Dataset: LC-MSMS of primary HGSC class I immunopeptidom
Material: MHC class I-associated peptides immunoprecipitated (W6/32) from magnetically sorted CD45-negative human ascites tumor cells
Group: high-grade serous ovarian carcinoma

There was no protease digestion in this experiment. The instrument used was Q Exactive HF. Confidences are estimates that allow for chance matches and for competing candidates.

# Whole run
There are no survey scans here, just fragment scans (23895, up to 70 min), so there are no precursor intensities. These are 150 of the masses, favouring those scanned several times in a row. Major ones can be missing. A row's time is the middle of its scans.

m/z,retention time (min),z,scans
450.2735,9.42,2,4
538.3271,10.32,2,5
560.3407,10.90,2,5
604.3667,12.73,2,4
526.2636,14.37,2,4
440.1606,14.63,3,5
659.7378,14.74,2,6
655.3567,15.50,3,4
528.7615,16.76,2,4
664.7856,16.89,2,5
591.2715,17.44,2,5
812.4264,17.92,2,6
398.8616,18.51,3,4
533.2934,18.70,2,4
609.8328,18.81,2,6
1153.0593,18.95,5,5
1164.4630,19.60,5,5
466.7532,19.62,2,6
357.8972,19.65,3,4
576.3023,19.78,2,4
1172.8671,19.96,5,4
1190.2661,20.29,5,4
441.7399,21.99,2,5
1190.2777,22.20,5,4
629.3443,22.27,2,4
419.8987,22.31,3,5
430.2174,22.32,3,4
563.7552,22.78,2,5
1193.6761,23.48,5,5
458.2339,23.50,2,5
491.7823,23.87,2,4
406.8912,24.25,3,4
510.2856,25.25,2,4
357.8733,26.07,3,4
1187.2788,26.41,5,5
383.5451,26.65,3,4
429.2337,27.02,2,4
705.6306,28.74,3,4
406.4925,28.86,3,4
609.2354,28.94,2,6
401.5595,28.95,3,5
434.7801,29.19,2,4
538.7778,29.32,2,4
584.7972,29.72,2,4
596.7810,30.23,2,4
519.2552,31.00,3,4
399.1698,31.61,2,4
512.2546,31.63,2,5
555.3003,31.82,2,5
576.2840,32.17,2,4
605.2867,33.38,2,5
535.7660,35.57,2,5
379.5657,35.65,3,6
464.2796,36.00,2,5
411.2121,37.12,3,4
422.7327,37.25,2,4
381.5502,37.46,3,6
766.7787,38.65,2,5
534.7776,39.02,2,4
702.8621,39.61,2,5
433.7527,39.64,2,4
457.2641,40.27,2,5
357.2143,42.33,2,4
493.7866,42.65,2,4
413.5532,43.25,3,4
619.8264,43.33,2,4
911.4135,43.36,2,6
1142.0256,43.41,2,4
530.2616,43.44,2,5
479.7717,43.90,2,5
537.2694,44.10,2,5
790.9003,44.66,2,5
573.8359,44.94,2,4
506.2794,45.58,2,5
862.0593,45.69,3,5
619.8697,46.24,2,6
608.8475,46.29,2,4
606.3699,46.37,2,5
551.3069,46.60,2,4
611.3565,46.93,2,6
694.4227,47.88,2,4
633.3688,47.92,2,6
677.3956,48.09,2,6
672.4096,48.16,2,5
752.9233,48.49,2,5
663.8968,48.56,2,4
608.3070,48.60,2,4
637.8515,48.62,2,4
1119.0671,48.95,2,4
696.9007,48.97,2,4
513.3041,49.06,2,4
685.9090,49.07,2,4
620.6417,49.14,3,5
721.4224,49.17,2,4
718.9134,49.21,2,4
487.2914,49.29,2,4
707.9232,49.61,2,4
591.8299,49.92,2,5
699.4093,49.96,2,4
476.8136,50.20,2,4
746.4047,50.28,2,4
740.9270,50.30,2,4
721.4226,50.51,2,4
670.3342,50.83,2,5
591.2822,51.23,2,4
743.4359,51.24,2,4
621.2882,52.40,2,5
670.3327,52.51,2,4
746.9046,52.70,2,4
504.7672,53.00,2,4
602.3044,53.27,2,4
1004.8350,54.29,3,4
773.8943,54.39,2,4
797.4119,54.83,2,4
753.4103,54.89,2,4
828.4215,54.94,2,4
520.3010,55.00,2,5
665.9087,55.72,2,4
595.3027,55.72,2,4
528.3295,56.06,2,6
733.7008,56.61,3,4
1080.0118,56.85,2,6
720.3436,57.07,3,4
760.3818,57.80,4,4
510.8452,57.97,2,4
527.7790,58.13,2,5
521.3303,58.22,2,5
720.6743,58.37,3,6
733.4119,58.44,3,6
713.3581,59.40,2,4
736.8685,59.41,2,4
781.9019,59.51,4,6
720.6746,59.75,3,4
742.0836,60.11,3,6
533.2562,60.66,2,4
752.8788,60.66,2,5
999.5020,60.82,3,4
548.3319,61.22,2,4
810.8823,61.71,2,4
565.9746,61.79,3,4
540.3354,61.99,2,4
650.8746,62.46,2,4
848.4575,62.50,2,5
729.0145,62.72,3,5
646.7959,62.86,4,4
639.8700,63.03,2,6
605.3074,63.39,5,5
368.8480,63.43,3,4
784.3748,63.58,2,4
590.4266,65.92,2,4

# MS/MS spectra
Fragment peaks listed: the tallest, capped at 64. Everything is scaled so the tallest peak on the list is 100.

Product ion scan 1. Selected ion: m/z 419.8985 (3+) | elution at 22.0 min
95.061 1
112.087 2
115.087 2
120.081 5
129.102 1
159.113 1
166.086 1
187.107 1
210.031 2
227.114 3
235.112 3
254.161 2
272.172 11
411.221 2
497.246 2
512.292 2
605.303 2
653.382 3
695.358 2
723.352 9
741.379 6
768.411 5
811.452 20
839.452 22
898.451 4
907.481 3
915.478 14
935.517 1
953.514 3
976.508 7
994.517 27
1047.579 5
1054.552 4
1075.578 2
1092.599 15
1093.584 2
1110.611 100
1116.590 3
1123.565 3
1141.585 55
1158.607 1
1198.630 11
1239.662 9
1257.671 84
Assignment: VSRPGRGEPRF
Confidence: high
Lower-ranked matches: n/a
Fragment assignments: 112.087 -> R-NH3 immonium, 120.081 -> F immonium, 159.113 -> a(2), 166.086 -> y(1), 187.107 -> b(2), 411.221 -> b(8)-H2O++, 497.246 -> int. PGRGE, 605.303 -> y(5), 653.382 -> b(6), 811.452 -> a(8), 839.452 -> b(8), 898.451 -> y(8)-NH3, 915.478 -> y(8), 1054.552 -> y(9)-NH3, 1075.578 -> b(10)-NH3, 1092.599 -> b(10), 1141.585 -> y(10)-NH3, 1158.607 -> y(10), 1257.671 -> parent

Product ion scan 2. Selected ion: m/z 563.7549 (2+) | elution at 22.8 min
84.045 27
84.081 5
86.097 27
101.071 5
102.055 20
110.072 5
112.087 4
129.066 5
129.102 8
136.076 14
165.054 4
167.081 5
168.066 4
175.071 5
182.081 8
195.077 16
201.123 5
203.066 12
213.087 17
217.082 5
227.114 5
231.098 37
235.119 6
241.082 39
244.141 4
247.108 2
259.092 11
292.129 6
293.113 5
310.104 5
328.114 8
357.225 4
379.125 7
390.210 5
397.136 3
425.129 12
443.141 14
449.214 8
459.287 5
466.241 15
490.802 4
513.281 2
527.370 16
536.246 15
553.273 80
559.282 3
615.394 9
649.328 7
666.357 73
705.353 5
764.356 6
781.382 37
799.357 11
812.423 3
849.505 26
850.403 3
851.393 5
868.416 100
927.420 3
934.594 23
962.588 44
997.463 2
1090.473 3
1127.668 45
Assignment: EESDLSRQY
Confidence: high
Lower-ranked matches: n/a
Fragment assignments: 84.045 -> E-H2O immonium, 86.097 -> L/I immonium, 101.071 -> Q immonium, 102.055 -> a(1), 112.087 -> R-NH3 immonium, 136.076 -> Y immonium, 175.071 -> int. SD-CO, 182.081 -> y(1), 201.123 -> int. LS, 203.066 -> int. SD, 217.082 -> int. ES, 231.098 -> a(2), 241.082 -> b(2)-H2O, 244.141 -> int. SR, 259.092 -> b(2), 292.129 -> y(2)-H2O, 293.113 -> y(2)-NH3, 328.114 -> b(3)-H2O, 357.225 -> int. LSR, 443.141 -> b(4)-H2O, 449.214 -> y(3)-NH3, 466.241 -> y(3), 536.246 -> y(4)-NH3, 553.273 -> y(4), 649.328 -> y(5)-NH3, 666.357 -> y(5), 764.356 -> y(6)-NH3, 781.382 -> y(6), 799.357 -> b(7)-H2O, 850.403 -> y(7)-H2O, 851.393 -> y(7)-NH3, 868.416 -> y(7), 927.420 -> b(8)-H2O, 997.463 -> y(8)

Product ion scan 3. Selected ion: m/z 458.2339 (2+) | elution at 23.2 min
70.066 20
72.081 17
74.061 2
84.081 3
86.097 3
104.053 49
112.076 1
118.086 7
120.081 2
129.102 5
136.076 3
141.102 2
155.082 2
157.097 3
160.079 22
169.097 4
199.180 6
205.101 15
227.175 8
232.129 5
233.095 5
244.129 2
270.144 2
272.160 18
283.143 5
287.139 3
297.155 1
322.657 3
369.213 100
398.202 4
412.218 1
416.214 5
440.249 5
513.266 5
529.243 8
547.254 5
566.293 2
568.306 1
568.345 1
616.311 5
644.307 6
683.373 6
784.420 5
Assignment: MTDKAPPGV
Confidence: high
Lower-ranked matches: n/a
Fragment assignments: 70.066 -> P immonium, 72.081 -> V immonium, 74.061 -> T immonium, 84.081 -> K-NH3 immonium, 104.053 -> M immonium, 118.086 -> y(1), 141.102 -> int. AP-CO, 155.082 -> int. PG, 157.097 -> y(2)-H2O, 169.097 -> int. AP, 205.101 -> a(2), 233.095 -> b(2), 244.129 -> int. DK, 272.160 -> y(3), 322.657 -> b(6)++, 369.213 -> y(4), 412.218 -> int. DKAP, 416.214 -> int. TDKA, 440.249 -> y(5), 529.243 -> b(5)-H2O, 547.254 -> b(5), 568.345 -> y(6), 616.311 -> a(6), 644.307 -> b(6), 683.373 -> y(7), 784.420 -> y(8)

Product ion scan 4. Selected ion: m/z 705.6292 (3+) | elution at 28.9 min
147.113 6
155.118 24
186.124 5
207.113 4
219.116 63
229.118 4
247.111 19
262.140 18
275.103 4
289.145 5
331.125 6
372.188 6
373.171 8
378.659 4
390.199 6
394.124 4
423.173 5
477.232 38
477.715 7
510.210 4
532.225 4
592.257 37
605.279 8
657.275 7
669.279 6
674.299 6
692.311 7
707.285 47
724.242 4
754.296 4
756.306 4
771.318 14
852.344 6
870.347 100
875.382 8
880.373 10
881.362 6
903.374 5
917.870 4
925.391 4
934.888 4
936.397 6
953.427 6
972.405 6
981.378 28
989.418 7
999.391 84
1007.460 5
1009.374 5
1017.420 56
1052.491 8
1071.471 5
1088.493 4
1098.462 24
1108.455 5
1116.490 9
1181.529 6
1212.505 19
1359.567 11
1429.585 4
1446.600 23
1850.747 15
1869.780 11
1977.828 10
Assignment: M[Oxidation]VNNGHSFNVEYDDSQDK
Confidence: high
Lower-ranked matches: n/a
Fragment assignments: 147.113 -> y(1), 219.116 -> a(2), 229.118 -> int. VE, 247.111 -> b(2), 262.140 -> y(2), 331.125 -> int. DSQ, 372.188 -> y(3)-H2O, 373.171 -> y(3)-NH3, 378.659 -> b(7)++, 390.199 -> y(3), 394.124 -> int. YDD, 423.173 -> int. NNGH, 477.232 -> y(4), 592.257 -> y(5), 605.279 -> b(6)-CH4SO, 669.279 -> b(6), 692.311 -> b(7)-CH4SO, 707.285 -> y(6), 756.306 -> b(7), 852.344 -> y(7)-H2O, 870.347 -> y(7), 875.382 -> a(8), 903.374 -> b(8), 934.888 -> y(16)++, 953.427 -> b(9)-CH4SO, 981.378 -> y(8)-H2O, 999.391 -> y(8), 1017.420 -> b(9), 1052.491 -> b(10)-CH4SO, 1088.493 -> a(10), 1098.462 -> y(9), 1116.490 -> b(10), 1181.529 -> b(11)-CH4SO, 1212.505 -> y(10), 1359.567 -> y(11), 1429.585 -> y(12)-NH3, 1446.600 -> y(12), 1850.747 -> y(16)-H2O

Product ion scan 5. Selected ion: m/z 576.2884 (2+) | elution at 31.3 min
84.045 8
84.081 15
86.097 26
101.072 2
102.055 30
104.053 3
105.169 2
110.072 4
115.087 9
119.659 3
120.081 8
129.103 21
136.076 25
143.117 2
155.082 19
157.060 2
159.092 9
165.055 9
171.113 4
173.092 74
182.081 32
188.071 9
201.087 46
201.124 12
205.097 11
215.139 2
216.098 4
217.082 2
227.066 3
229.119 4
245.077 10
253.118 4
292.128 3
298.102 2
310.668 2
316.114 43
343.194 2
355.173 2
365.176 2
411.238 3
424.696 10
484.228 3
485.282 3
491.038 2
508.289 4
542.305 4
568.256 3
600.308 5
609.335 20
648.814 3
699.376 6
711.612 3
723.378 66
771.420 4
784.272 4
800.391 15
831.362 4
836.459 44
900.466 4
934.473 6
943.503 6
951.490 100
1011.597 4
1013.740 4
Assignment: AEDLNTRVAY
Confidence: high
Lower-ranked matches: n/a
Fragment assignments: 84.045 -> E-H2O immonium, 86.097 -> L/I immonium, 102.055 -> E immonium, 136.076 -> Y immonium, 143.117 -> int. VA-CO, 171.113 -> int. VA, 173.092 -> a(2), 182.081 -> y(1), 201.087 -> b(2), 201.124 -> int. DL-CO, 216.098 -> int. NT, 217.082 -> int. ED-CO, 227.066 -> int. ED-H2O, 229.119 -> int. DL, 245.077 -> int. ED, 253.118 -> y(2), 298.102 -> b(3)-H2O, 316.114 -> b(3), 485.282 -> int. LNTR, 508.289 -> y(4), 609.335 -> y(5), 723.378 -> y(6), 800.391 -> b(7), 836.459 -> y(7), 951.490 -> y(8)

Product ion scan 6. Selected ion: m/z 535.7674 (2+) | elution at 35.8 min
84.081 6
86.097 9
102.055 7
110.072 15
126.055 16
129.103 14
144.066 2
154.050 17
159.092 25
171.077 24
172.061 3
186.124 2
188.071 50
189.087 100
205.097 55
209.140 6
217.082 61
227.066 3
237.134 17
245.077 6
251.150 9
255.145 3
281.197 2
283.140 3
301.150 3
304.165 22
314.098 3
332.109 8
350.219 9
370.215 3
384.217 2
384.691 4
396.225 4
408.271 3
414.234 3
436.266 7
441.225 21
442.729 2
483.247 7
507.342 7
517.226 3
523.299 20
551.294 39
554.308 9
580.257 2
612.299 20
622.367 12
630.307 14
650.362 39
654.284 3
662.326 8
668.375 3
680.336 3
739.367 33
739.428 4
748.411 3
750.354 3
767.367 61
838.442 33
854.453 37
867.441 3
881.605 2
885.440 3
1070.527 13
Assignment: SEDGKIHVW
Confidence: high
Lower-ranked matches: n/a
Fragment assignments: 84.081 -> K-NH3 immonium, 86.097 -> L/I immonium, 102.055 -> E immonium, 110.072 -> H immonium, 159.092 -> W immonium, 186.124 -> int. GK, 189.087 -> a(2), 205.097 -> y(1), 209.140 -> int. HV-CO, 217.082 -> b(2), 227.066 -> int. ED-H2O, 237.134 -> int. HV, 245.077 -> int. ED, 251.150 -> int. IH, 301.150 -> int. DGK, 304.165 -> y(2), 314.098 -> b(3)-H2O, 332.109 -> b(3), 350.219 -> int. IHV, 370.215 -> y(6)++, 414.234 -> int. DGKI, 436.266 -> int. GKIH, 441.225 -> y(3), 483.247 -> y(8)-H2O++, 517.226 -> b(5), 554.308 -> y(4), 612.299 -> b(6)-H2O, 630.307 -> b(6), 739.428 -> y(6), 767.367 -> b(7), 854.453 -> y(7), 1070.527 -> parent

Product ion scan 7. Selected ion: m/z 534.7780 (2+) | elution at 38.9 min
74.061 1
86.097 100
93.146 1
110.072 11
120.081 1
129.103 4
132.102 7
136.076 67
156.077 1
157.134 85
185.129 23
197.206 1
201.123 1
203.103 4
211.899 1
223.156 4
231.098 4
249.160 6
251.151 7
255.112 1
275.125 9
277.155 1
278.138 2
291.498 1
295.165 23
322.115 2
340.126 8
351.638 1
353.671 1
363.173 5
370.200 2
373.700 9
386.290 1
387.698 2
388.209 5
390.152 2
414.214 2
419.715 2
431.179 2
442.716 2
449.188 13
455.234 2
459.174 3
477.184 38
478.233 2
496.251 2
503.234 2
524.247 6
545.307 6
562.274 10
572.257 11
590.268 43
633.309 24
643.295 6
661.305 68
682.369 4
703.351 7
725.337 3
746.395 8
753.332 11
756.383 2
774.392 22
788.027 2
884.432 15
Assignment: ALSDHHIYL
Confidence: high
Lower-ranked matches: n/a
Fragment assignments: 86.097 -> L/I immonium, 110.072 -> H immonium, 132.102 -> y(1), 136.076 -> Y immonium, 157.134 -> a(2), 185.129 -> b(2), 201.123 -> int. LS, 223.156 -> int. HI-CO, 251.151 -> int. HI, 275.125 -> int. HH, 277.155 -> y(2)-H2O, 295.165 -> y(2), 322.115 -> int. SDH-H2O, 340.126 -> int. SDH, 387.698 -> b(7)++, 388.209 -> int. HHI, 390.152 -> int. DHH, 414.214 -> int. HIY, 442.716 -> y(7)++, 477.184 -> int. SDHH, 496.251 -> a(5), 503.234 -> int. DHHI, 524.247 -> b(5), 545.307 -> y(4), 633.309 -> a(6), 643.295 -> b(6)-H2O, 661.305 -> b(6), 682.369 -> y(5), 746.395 -> a(7), 756.383 -> b(7)-H2O, 774.392 -> b(7), 884.432 -> y(7)

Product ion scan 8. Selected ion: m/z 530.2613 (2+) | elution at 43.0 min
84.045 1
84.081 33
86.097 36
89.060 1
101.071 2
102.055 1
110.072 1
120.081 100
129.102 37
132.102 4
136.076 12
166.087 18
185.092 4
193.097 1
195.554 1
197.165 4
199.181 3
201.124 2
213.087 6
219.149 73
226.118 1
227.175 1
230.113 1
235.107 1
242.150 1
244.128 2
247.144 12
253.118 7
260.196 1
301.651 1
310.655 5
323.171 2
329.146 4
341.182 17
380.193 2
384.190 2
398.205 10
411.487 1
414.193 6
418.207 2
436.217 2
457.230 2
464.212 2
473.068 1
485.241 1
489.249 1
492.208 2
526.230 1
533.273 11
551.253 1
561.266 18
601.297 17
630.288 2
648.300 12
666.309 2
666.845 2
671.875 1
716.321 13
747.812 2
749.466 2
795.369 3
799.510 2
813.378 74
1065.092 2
Assignment: VFPDKGYSF
Confidence: high
Lower-ranked matches: n/a
Fragment assignments: 84.081 -> K-NH3 immonium, 120.081 -> F immonium, 136.076 -> Y immonium, 166.087 -> y(1), 185.092 -> int. PD-CO, 213.087 -> int. PD, 219.149 -> a(2), 235.107 -> y(2)-H2O, 244.128 -> int. DK, 247.144 -> b(2), 253.118 -> y(2), 341.182 -> int. PDK, 398.205 -> int. PDKG, 436.217 -> int. KGYS, 464.212 -> int. DKGY, 561.266 -> int. PDKGY, 601.297 -> y(5), 648.300 -> int. PDKGYS, 716.321 -> y(6), 795.369 -> y(7)-H2O, 813.378 -> y(7)

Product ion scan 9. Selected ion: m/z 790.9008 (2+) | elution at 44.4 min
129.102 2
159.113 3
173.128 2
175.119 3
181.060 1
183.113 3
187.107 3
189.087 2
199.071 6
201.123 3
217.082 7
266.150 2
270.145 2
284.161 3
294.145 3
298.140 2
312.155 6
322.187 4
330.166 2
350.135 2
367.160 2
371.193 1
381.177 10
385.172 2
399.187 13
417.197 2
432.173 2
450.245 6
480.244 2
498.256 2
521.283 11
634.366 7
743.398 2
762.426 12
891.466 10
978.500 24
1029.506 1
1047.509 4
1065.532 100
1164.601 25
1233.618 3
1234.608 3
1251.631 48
Assignment: ESISVSSEQLAQFR
Confidence: high
Lower-ranked matches: n/a
Fragment assignments: 159.113 -> int. SV-CO, 173.128 -> int. SI-CO, 175.119 -> y(1), 183.113 -> int. SI-H2O, 187.107 -> int. SV, 189.087 -> a(2), 199.071 -> b(2)-H2O, 201.123 -> int. SI, 217.082 -> b(2), 312.155 -> b(3)-H2O, 322.187 -> y(2), 330.166 -> b(3), 371.193 -> int. EQL, 399.187 -> b(4)-H2O, 417.197 -> b(4), 432.173 -> int. SSEQ, 450.245 -> y(3), 498.256 -> b(5)-H2O, 521.283 -> y(4), 634.366 -> y(5), 762.426 -> y(6), 891.466 -> y(7), 978.500 -> y(8), 1065.532 -> y(9), 1164.601 -> y(10), 1233.618 -> y(11)-H2O, 1234.608 -> y(11)-NH3, 1251.631 -> y(11)

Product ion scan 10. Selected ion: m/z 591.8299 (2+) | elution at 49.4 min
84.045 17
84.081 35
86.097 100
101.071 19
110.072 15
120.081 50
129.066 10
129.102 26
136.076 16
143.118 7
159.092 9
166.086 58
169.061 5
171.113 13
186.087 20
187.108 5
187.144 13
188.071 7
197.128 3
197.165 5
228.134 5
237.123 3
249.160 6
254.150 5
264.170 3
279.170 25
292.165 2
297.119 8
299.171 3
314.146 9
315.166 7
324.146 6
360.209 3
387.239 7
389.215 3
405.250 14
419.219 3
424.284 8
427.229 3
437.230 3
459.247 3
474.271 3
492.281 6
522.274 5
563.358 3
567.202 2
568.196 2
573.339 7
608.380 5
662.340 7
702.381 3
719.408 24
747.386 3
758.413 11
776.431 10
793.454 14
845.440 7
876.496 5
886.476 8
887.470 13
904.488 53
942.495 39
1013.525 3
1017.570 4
Assignment: KYLSVQGQLF
Confidence: high
Lower-ranked matches: n/a
Fragment assignments: 84.045 -> Q-NH3 immonium, 84.081 -> K-NH3 immonium, 86.097 -> L/I immonium, 101.071 -> Q immonium, 120.081 -> F immonium, 136.076 -> Y immonium, 166.086 -> y(1), 186.087 -> int. QG, 187.108 -> int. SV, 228.134 -> int. VQ, 264.170 -> a(2), 279.170 -> y(2), 292.165 -> b(2), 299.171 -> int. GQL, 314.146 -> int. QGQ, 315.166 -> int. SVQ, 360.209 -> b(6)++, 387.239 -> b(3)-H2O, 389.215 -> y(3)-H2O, 405.250 -> b(3), 427.229 -> int. QGQL, 474.271 -> b(4)-H2O, 492.281 -> b(4), 573.339 -> b(5)-H2O, 702.381 -> b(6)-NH3, 719.408 -> b(6), 758.413 -> b(7)-H2O, 776.431 -> b(7), 876.496 -> a(8), 886.476 -> b(8)-H2O, 887.470 -> b(8)-NH3, 904.488 -> b(8), 1017.570 -> b(9)

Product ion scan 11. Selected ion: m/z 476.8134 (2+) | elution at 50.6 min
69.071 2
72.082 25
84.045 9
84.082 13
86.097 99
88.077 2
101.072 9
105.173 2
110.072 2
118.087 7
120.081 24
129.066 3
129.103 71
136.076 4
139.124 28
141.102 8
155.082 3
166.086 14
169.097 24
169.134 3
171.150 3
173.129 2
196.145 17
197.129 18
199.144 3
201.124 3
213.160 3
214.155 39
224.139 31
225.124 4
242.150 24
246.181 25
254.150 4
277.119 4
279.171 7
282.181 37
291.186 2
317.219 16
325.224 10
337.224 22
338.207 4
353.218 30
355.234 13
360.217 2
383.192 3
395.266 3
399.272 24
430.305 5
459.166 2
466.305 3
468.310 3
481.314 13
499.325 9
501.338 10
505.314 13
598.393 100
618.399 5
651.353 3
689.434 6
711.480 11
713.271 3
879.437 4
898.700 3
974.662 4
Assignment: QLIPALAKV
Confidence: high
Lower-ranked matches: n/a
Fragment assignments: 72.082 -> V immonium, 84.045 -> Q-NH3 immonium, 84.082 -> K-NH3 immonium, 86.097 -> L/I immonium, 101.072 -> a(1), 118.087 -> y(1), 141.102 -> int. PA-CO, 169.097 -> int. PA, 214.155 -> a(2), 224.139 -> b(2)-H2O, 225.124 -> b(2)-NH3, 242.150 -> b(2), 246.181 -> y(2), 282.181 -> int. IPA, 291.186 -> y(6)-NH3++, 317.219 -> y(3), 337.224 -> b(3)-H2O, 338.207 -> b(3)-NH3, 353.218 -> int. PALA, 355.234 -> b(3), 395.266 -> int. LIPA, 430.305 -> y(4), 481.314 -> int. PALAK, 501.338 -> y(5), 505.314 -> b(5)-H2O, 598.393 -> y(6), 618.399 -> b(6)-H2O, 689.434 -> b(7)-H2O, 711.480 -> y(7)

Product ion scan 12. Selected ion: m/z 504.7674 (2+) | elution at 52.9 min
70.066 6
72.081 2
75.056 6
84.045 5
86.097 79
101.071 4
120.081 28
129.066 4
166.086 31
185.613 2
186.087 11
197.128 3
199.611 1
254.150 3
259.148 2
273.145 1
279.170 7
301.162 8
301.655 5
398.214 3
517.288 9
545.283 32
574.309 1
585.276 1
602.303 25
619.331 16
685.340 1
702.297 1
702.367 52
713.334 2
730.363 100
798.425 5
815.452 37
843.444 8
Assignment: RSGPFGQIF
Confidence: low
Lower-ranked matches: RSGPFGQLF (low)
These differ only by I and L, which have the same mass.
Fragment assignments (top candidate): 70.066 -> P immonium, 84.045 -> Q-NH3 immonium, 86.097 -> L/I immonium, 101.071 -> Q immonium, 120.081 -> F immonium, 166.086 -> y(1), 186.087 -> int. GQ, 199.611 -> b(4)++, 273.145 -> b(5)++, 279.170 -> y(2), 301.162 -> b(3), 301.655 -> b(6)++, 398.214 -> b(4), 517.288 -> a(5), 545.283 -> b(5), 574.309 -> a(6), 585.276 -> b(6)-NH3, 602.303 -> b(6), 702.367 -> a(7), 713.334 -> b(7)-NH3, 730.363 -> b(7), 815.452 -> a(8), 843.444 -> b(8)

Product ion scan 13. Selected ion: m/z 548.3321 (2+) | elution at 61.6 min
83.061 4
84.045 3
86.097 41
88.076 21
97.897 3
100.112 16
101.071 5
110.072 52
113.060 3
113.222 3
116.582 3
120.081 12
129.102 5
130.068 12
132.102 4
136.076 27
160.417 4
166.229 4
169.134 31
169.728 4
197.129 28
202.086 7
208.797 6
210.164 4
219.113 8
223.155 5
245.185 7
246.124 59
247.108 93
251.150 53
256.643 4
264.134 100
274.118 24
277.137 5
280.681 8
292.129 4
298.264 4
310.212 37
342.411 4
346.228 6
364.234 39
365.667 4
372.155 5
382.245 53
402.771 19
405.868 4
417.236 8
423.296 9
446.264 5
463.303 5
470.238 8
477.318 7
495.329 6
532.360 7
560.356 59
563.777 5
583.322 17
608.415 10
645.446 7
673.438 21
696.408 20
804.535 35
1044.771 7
Assignment: QYPVIIHLI
Confidence: high
Lower-ranked matches: n/a
Fragment assignments: 84.045 -> Q-NH3 immonium, 86.097 -> L/I immonium, 101.071 -> a(1), 110.072 -> H immonium, 132.102 -> y(1), 136.076 -> Y immonium, 169.134 -> int. PV-CO, 197.129 -> int. PV, 223.155 -> int. IH-CO, 245.185 -> y(2), 251.150 -> int. IH, 264.134 -> a(2), 274.118 -> b(2)-H2O, 292.129 -> b(2), 310.212 -> int. PVI, 364.234 -> y(3)-H2O, 372.155 -> b(3)-NH3, 382.245 -> y(3), 402.771 -> y(7)++, 417.236 -> b(7)-H2O++, 423.296 -> int. PVII, 463.303 -> int. VIIH, 470.238 -> b(4)-H2O, 477.318 -> y(4)-H2O, 495.329 -> y(4), 560.356 -> int. PVIIH, 583.322 -> b(5)-H2O, 608.415 -> y(5), 673.438 -> int. PVIIHL, 696.408 -> b(6)-H2O, 804.535 -> y(7)

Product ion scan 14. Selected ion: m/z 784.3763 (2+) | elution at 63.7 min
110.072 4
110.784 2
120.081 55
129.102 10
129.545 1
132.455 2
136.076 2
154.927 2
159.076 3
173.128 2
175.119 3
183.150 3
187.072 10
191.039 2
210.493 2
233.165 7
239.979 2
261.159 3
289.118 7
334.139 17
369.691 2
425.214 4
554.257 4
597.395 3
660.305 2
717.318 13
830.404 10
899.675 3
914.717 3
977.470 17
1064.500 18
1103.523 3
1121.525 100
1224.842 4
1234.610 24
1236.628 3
Assignment: DAFLGSFLYEYSR
Confidence: high
Lower-ranked matches: n/a
Fragment assignments: 120.081 -> F immonium, 136.076 -> Y immonium, 159.076 -> a(2), 175.119 -> y(1), 187.072 -> b(2), 233.165 -> int. FL-CO, 261.159 -> int. FL, 334.139 -> b(3), 425.214 -> y(3), 554.257 -> y(4), 717.318 -> y(5), 830.404 -> y(6), 977.470 -> y(7), 1064.500 -> y(8), 1103.523 -> y(9)-H2O, 1121.525 -> y(9), 1234.610 -> y(10)

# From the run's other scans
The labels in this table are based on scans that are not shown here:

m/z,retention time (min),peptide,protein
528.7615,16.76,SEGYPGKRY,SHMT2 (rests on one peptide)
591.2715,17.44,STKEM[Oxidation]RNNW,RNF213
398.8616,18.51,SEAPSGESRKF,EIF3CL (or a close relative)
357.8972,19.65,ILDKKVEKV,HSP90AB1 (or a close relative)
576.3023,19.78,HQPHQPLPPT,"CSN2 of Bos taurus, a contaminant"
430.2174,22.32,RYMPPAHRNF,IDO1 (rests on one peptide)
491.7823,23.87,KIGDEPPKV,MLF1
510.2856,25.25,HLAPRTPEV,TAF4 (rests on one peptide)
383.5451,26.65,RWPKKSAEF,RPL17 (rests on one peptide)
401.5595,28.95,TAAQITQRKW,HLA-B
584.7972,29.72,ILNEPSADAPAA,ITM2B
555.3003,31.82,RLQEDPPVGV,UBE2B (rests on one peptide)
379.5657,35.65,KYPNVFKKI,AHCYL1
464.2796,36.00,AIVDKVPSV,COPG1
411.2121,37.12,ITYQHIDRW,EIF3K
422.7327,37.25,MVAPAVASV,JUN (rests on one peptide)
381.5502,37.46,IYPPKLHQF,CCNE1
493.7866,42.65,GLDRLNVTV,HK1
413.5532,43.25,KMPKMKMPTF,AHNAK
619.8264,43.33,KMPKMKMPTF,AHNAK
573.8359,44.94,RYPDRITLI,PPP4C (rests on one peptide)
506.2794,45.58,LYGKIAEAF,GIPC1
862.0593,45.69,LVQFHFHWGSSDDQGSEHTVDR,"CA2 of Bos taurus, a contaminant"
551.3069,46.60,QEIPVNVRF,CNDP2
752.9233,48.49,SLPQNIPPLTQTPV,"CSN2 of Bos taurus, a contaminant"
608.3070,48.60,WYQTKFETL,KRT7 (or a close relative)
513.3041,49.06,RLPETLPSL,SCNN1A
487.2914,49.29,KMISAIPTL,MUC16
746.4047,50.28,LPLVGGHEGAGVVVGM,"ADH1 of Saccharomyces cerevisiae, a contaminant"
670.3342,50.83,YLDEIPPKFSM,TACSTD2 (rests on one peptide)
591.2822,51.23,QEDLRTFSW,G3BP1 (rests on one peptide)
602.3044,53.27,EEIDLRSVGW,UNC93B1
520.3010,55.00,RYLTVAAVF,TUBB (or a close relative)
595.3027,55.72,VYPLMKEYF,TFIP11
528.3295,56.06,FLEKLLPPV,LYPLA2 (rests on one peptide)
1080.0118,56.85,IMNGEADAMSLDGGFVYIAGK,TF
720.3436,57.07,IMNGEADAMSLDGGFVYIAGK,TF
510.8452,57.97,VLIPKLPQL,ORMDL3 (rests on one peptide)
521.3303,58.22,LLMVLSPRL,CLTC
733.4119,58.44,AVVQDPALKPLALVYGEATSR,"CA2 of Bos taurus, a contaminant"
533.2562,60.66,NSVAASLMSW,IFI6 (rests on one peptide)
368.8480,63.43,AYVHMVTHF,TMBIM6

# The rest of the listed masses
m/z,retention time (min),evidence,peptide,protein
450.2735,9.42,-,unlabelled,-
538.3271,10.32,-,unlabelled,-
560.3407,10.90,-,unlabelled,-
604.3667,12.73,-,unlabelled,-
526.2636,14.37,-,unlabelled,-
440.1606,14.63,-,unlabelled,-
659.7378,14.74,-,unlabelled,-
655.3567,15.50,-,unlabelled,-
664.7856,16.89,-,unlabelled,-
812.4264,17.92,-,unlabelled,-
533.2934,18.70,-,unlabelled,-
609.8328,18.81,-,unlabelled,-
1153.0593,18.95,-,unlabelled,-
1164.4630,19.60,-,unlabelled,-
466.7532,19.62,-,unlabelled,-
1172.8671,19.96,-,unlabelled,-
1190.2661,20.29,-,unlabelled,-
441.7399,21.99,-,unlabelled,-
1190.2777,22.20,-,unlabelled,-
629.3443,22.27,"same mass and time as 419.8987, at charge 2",VSRPGRGEPRF,HLA-B (or a close relative)
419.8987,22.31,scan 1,VSRPGRGEPRF,HLA-B (or a close relative)
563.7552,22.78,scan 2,EESDLSRQY,GTF3C1
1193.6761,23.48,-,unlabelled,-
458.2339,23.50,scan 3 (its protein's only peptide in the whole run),MTDKAPPGV,CAMK2N1 (rests on one peptide)
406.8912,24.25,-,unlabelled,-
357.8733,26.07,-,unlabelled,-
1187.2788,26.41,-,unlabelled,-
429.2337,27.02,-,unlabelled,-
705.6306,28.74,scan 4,M[Oxidation]VNNGHSFNVEYDDSQDK,"CA2 of Bos taurus, a contaminant"
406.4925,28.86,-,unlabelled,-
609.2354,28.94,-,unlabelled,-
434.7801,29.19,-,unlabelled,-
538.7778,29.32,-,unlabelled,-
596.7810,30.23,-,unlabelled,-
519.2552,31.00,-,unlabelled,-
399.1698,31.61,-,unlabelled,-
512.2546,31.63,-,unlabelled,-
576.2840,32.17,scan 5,AEDLNTRVAY,TMED7
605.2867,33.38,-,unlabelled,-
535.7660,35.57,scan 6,SEDGKIHVW,WDR82
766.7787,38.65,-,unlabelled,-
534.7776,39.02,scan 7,ALSDHHIYL,ALDOA
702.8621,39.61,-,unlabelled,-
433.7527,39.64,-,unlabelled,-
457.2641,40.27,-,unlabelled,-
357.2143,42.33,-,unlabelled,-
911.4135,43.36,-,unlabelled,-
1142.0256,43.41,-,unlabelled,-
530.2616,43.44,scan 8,VFPDKGYSF,TIA1
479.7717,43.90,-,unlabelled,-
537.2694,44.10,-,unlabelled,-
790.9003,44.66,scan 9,ESISVSSEQLAQFR,CA1
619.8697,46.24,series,"likely an ethoxylated polymer, in a series 44.026 Da apart in neutral mass",-
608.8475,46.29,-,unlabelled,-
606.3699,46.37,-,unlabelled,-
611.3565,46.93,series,"likely an ethoxylated polymer, in a series 44.026 Da apart in neutral mass",-
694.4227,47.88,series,"likely an ethoxylated polymer, in a series 44.026 Da apart in neutral mass",-
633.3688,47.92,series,"likely an ethoxylated polymer, in a series 44.026 Da apart in neutral mass",-
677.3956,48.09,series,"likely an ethoxylated polymer, in a series 44.026 Da apart in neutral mass",-
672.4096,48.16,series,"likely an ethoxylated polymer, in a series 44.026 Da apart in neutral mass",-
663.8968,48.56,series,"likely an ethoxylated polymer, in a series 44.026 Da apart in neutral mass",-
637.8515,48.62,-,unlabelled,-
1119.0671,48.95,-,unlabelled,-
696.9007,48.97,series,"likely an ethoxylated polymer, in a series 44.026 Da apart in neutral mass",-
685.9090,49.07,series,"likely an ethoxylated polymer, in a series 44.026 Da apart in neutral mass",-
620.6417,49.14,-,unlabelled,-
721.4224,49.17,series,"likely an ethoxylated polymer, in a series 44.026 Da apart in neutral mass",-
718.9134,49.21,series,"likely an ethoxylated polymer, in a series 44.026 Da apart in neutral mass",-
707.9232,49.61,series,"likely an ethoxylated polymer, in a series 44.026 Da apart in neutral mass",-
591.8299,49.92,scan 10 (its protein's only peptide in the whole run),KYLSVQGQLF,MTCH1 (rests on one peptide)
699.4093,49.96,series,"likely an ethoxylated polymer, in a series 44.026 Da apart in neutral mass",-
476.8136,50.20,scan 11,QLIPALAKV,EYA2 (or a close relative)
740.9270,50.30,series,"likely an ethoxylated polymer, in a series 44.026 Da apart in neutral mass",-
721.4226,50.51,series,"likely an ethoxylated polymer, in a series 44.026 Da apart in neutral mass",-
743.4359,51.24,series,"likely an ethoxylated polymer, in a series 44.026 Da apart in neutral mass",-
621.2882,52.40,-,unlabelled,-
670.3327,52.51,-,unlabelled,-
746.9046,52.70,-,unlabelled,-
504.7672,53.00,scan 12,RSGPFGQIF (I or L uncertain),TUBB (or a close relative)
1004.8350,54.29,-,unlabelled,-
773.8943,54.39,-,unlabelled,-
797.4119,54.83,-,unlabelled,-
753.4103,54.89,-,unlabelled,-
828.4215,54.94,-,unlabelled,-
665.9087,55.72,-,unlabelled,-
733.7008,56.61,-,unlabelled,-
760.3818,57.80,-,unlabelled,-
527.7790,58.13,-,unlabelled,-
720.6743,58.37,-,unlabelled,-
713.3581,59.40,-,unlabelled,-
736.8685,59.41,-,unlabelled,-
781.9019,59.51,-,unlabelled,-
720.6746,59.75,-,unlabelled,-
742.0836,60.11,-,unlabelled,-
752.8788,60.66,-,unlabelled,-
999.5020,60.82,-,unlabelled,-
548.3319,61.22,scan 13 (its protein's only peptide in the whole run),QYPVIIHLI,ELOVL1 (rests on one peptide)
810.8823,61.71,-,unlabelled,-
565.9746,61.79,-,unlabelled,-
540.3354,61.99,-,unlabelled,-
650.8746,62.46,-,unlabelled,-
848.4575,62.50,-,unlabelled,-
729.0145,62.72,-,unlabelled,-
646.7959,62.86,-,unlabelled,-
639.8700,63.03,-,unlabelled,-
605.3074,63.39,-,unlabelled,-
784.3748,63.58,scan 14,DAFLGSFLYEYSR,"ALB of Bos taurus, a contaminant"
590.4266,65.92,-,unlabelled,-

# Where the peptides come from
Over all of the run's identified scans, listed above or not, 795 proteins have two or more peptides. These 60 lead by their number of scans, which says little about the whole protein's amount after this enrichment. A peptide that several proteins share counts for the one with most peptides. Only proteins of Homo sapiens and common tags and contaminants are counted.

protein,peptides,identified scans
"Hemoglobin subunit beta (HBB, P68871)",11,107
"Hemoglobin subunit alpha (HBA1, P69905)",6,100
"Enolase 1 (ENO1, P00924, Saccharomyces cerevisiae), a common contaminant",18,71
"Carbonic anhydrase 2 (CA2, P00921, Bos taurus), a common contaminant",19,48
"Alcohol dehydrogenase 1 (ADH1, P00330, Saccharomyces cerevisiae), a common contaminant",12,42
"E3 ubiquitin-protein ligase RNF213 (RNF213, Q63HN8)",27,40
"HLA class I histocompatibility antigen, B alpha chain (HLA-B, P01889)",13,40
"Serotransferrin (TF, P02787)",12,38
"Plectin (PLEC, Q15149)",20,28
"Spectrin alpha chain, non-erythrocytic 1 (SPTAN1, Q13813)",14,25
"Keratin, type II cytoskeletal 8 (KRT8, P05787)",15,24
"Tubulin beta chain (TUBB, P07437) (or a close relative)",4,22
"Large ribosomal subunit protein eL19 (RPL19, P84098)",10,21
"T-complex protein 1 subunit gamma (CCT3, P49368)",8,19
"Signal transducer and activator of transcription 3 (STAT3, P40763)",6,17
"Periplakin (PPL, O60437)",11,16
"Fructose-bisphosphate aldolase A (ALDOA, P04075)",9,16
"Heat shock protein HSP 90-beta (HSP90AB1, P08238)",9,16
"Bax inhibitor 1 (TMBIM6, P55061)",3,16
"Apolipoprotein L1 (APOL1, O14791)",2,16
"Keratin, type II cytoskeletal 7 (KRT7, P08729)",11,15
"Albumin (ALB, P02769, Bos taurus), a common contaminant",9,15
"Eukaryotic translation initiation factor 3 subunit C-like protein (EIF3CL, B5ME19) (or a close relative)",6,15
"Mucin-16 (MUC16, Q8WXI7)",10,14
"Histone-binding protein RBBP7 (RBBP7, Q16576)",8,14
"NADH dehydrogenase [ubiquinone] 1 subunit C2 (NDUFC2, O95298)",5,14
"Spectrin beta chain, non-erythrocytic 1 (SPTBN1, Q01082)",9,13
"Clathrin heavy chain 1 (CLTC, Q00610)",8,13
"Integrin beta-4 (ITGB4, P16144)",8,13
"U5 small nuclear ribonucleoprotein 200 kDa helicase (SNRNP200, O75643)",8,13
"Protein mono-ADP-ribosyltransferase PARP14 (PARP14, Q460N5)",7,13
"Delta(24)-sterol reductase (DHCR24, Q15392)",5,13
"Basement membrane-specific heparan sulfate proteoglycan core protein (HSPG2, P98160)",4,13
"Immunoglobulin G-binding protein G (spg, P06654, Streptococcus sp.), a common contaminant",9,12
"Catenin alpha-1 (CTNNA1, P35221)",8,12
"Desmoplakin (DSP, P15924)",8,12
"Keratin, type I cytoskeletal 18 (KRT18, P05783)",7,12
"Protein SET (SET, Q01105)",6,12
"Prelamin-A/C (LMNA, P02545)",8,11
"Glyceraldehyde-3-phosphate dehydrogenase (GAPDH, P04406)",7,11
"Junction plakoglobin (JUP, P14923)",7,11
"Keratin, type I cytoskeletal 19 (KRT19, P08727)",7,11
"Matrilysin (MMP7, P09237)",7,11
"Ceruloplasmin (CP, P00450)",7,11
"tRNA (34-2'-O)-methyltransferase regulator WDR6 (WDR6, Q9NNW5)",7,11
"Coatomer subunit alpha (COPA, P53621)",6,11
"Splicing factor 3B subunit 3 (SF3B3, Q15393)",5,11
"Histone deacetylase 2 (HDAC2, Q92769)",5,11
"Translocating chain-associated membrane protein 1 (TRAM1, Q15629)",4,11
"Nesprin-2 (SYNE2, Q8WXH0)",8,10
"Pre-mRNA-processing-splicing factor 8 (PRPF8, Q6P2Q9)",7,10
"HLA class I histocompatibility antigen, A alpha chain (HLA-A, P04439)",7,10
"Tubulin alpha-1B chain (TUBA1B, P68363) (or a close relative)",6,10
"Carbonic anhydrase 1 (CA1, P00915)",6,10
"Cytochrome b-245 light chain (CYBA, P13498)",4,10
"Annexin A2 (ANXA2, P07355) (or a close relative)",4,10
"G1/S-specific cyclin-E1 (CCNE1, P24864)",2,10
"Keratin, type I cytoskeletal 9 (KRT9, P35527), a common contaminant",9,9
"Coatomer subunit beta' (COPB2, P35606)",9,9
"Alpha-actinin-4 (ACTN4, O43707)",7,9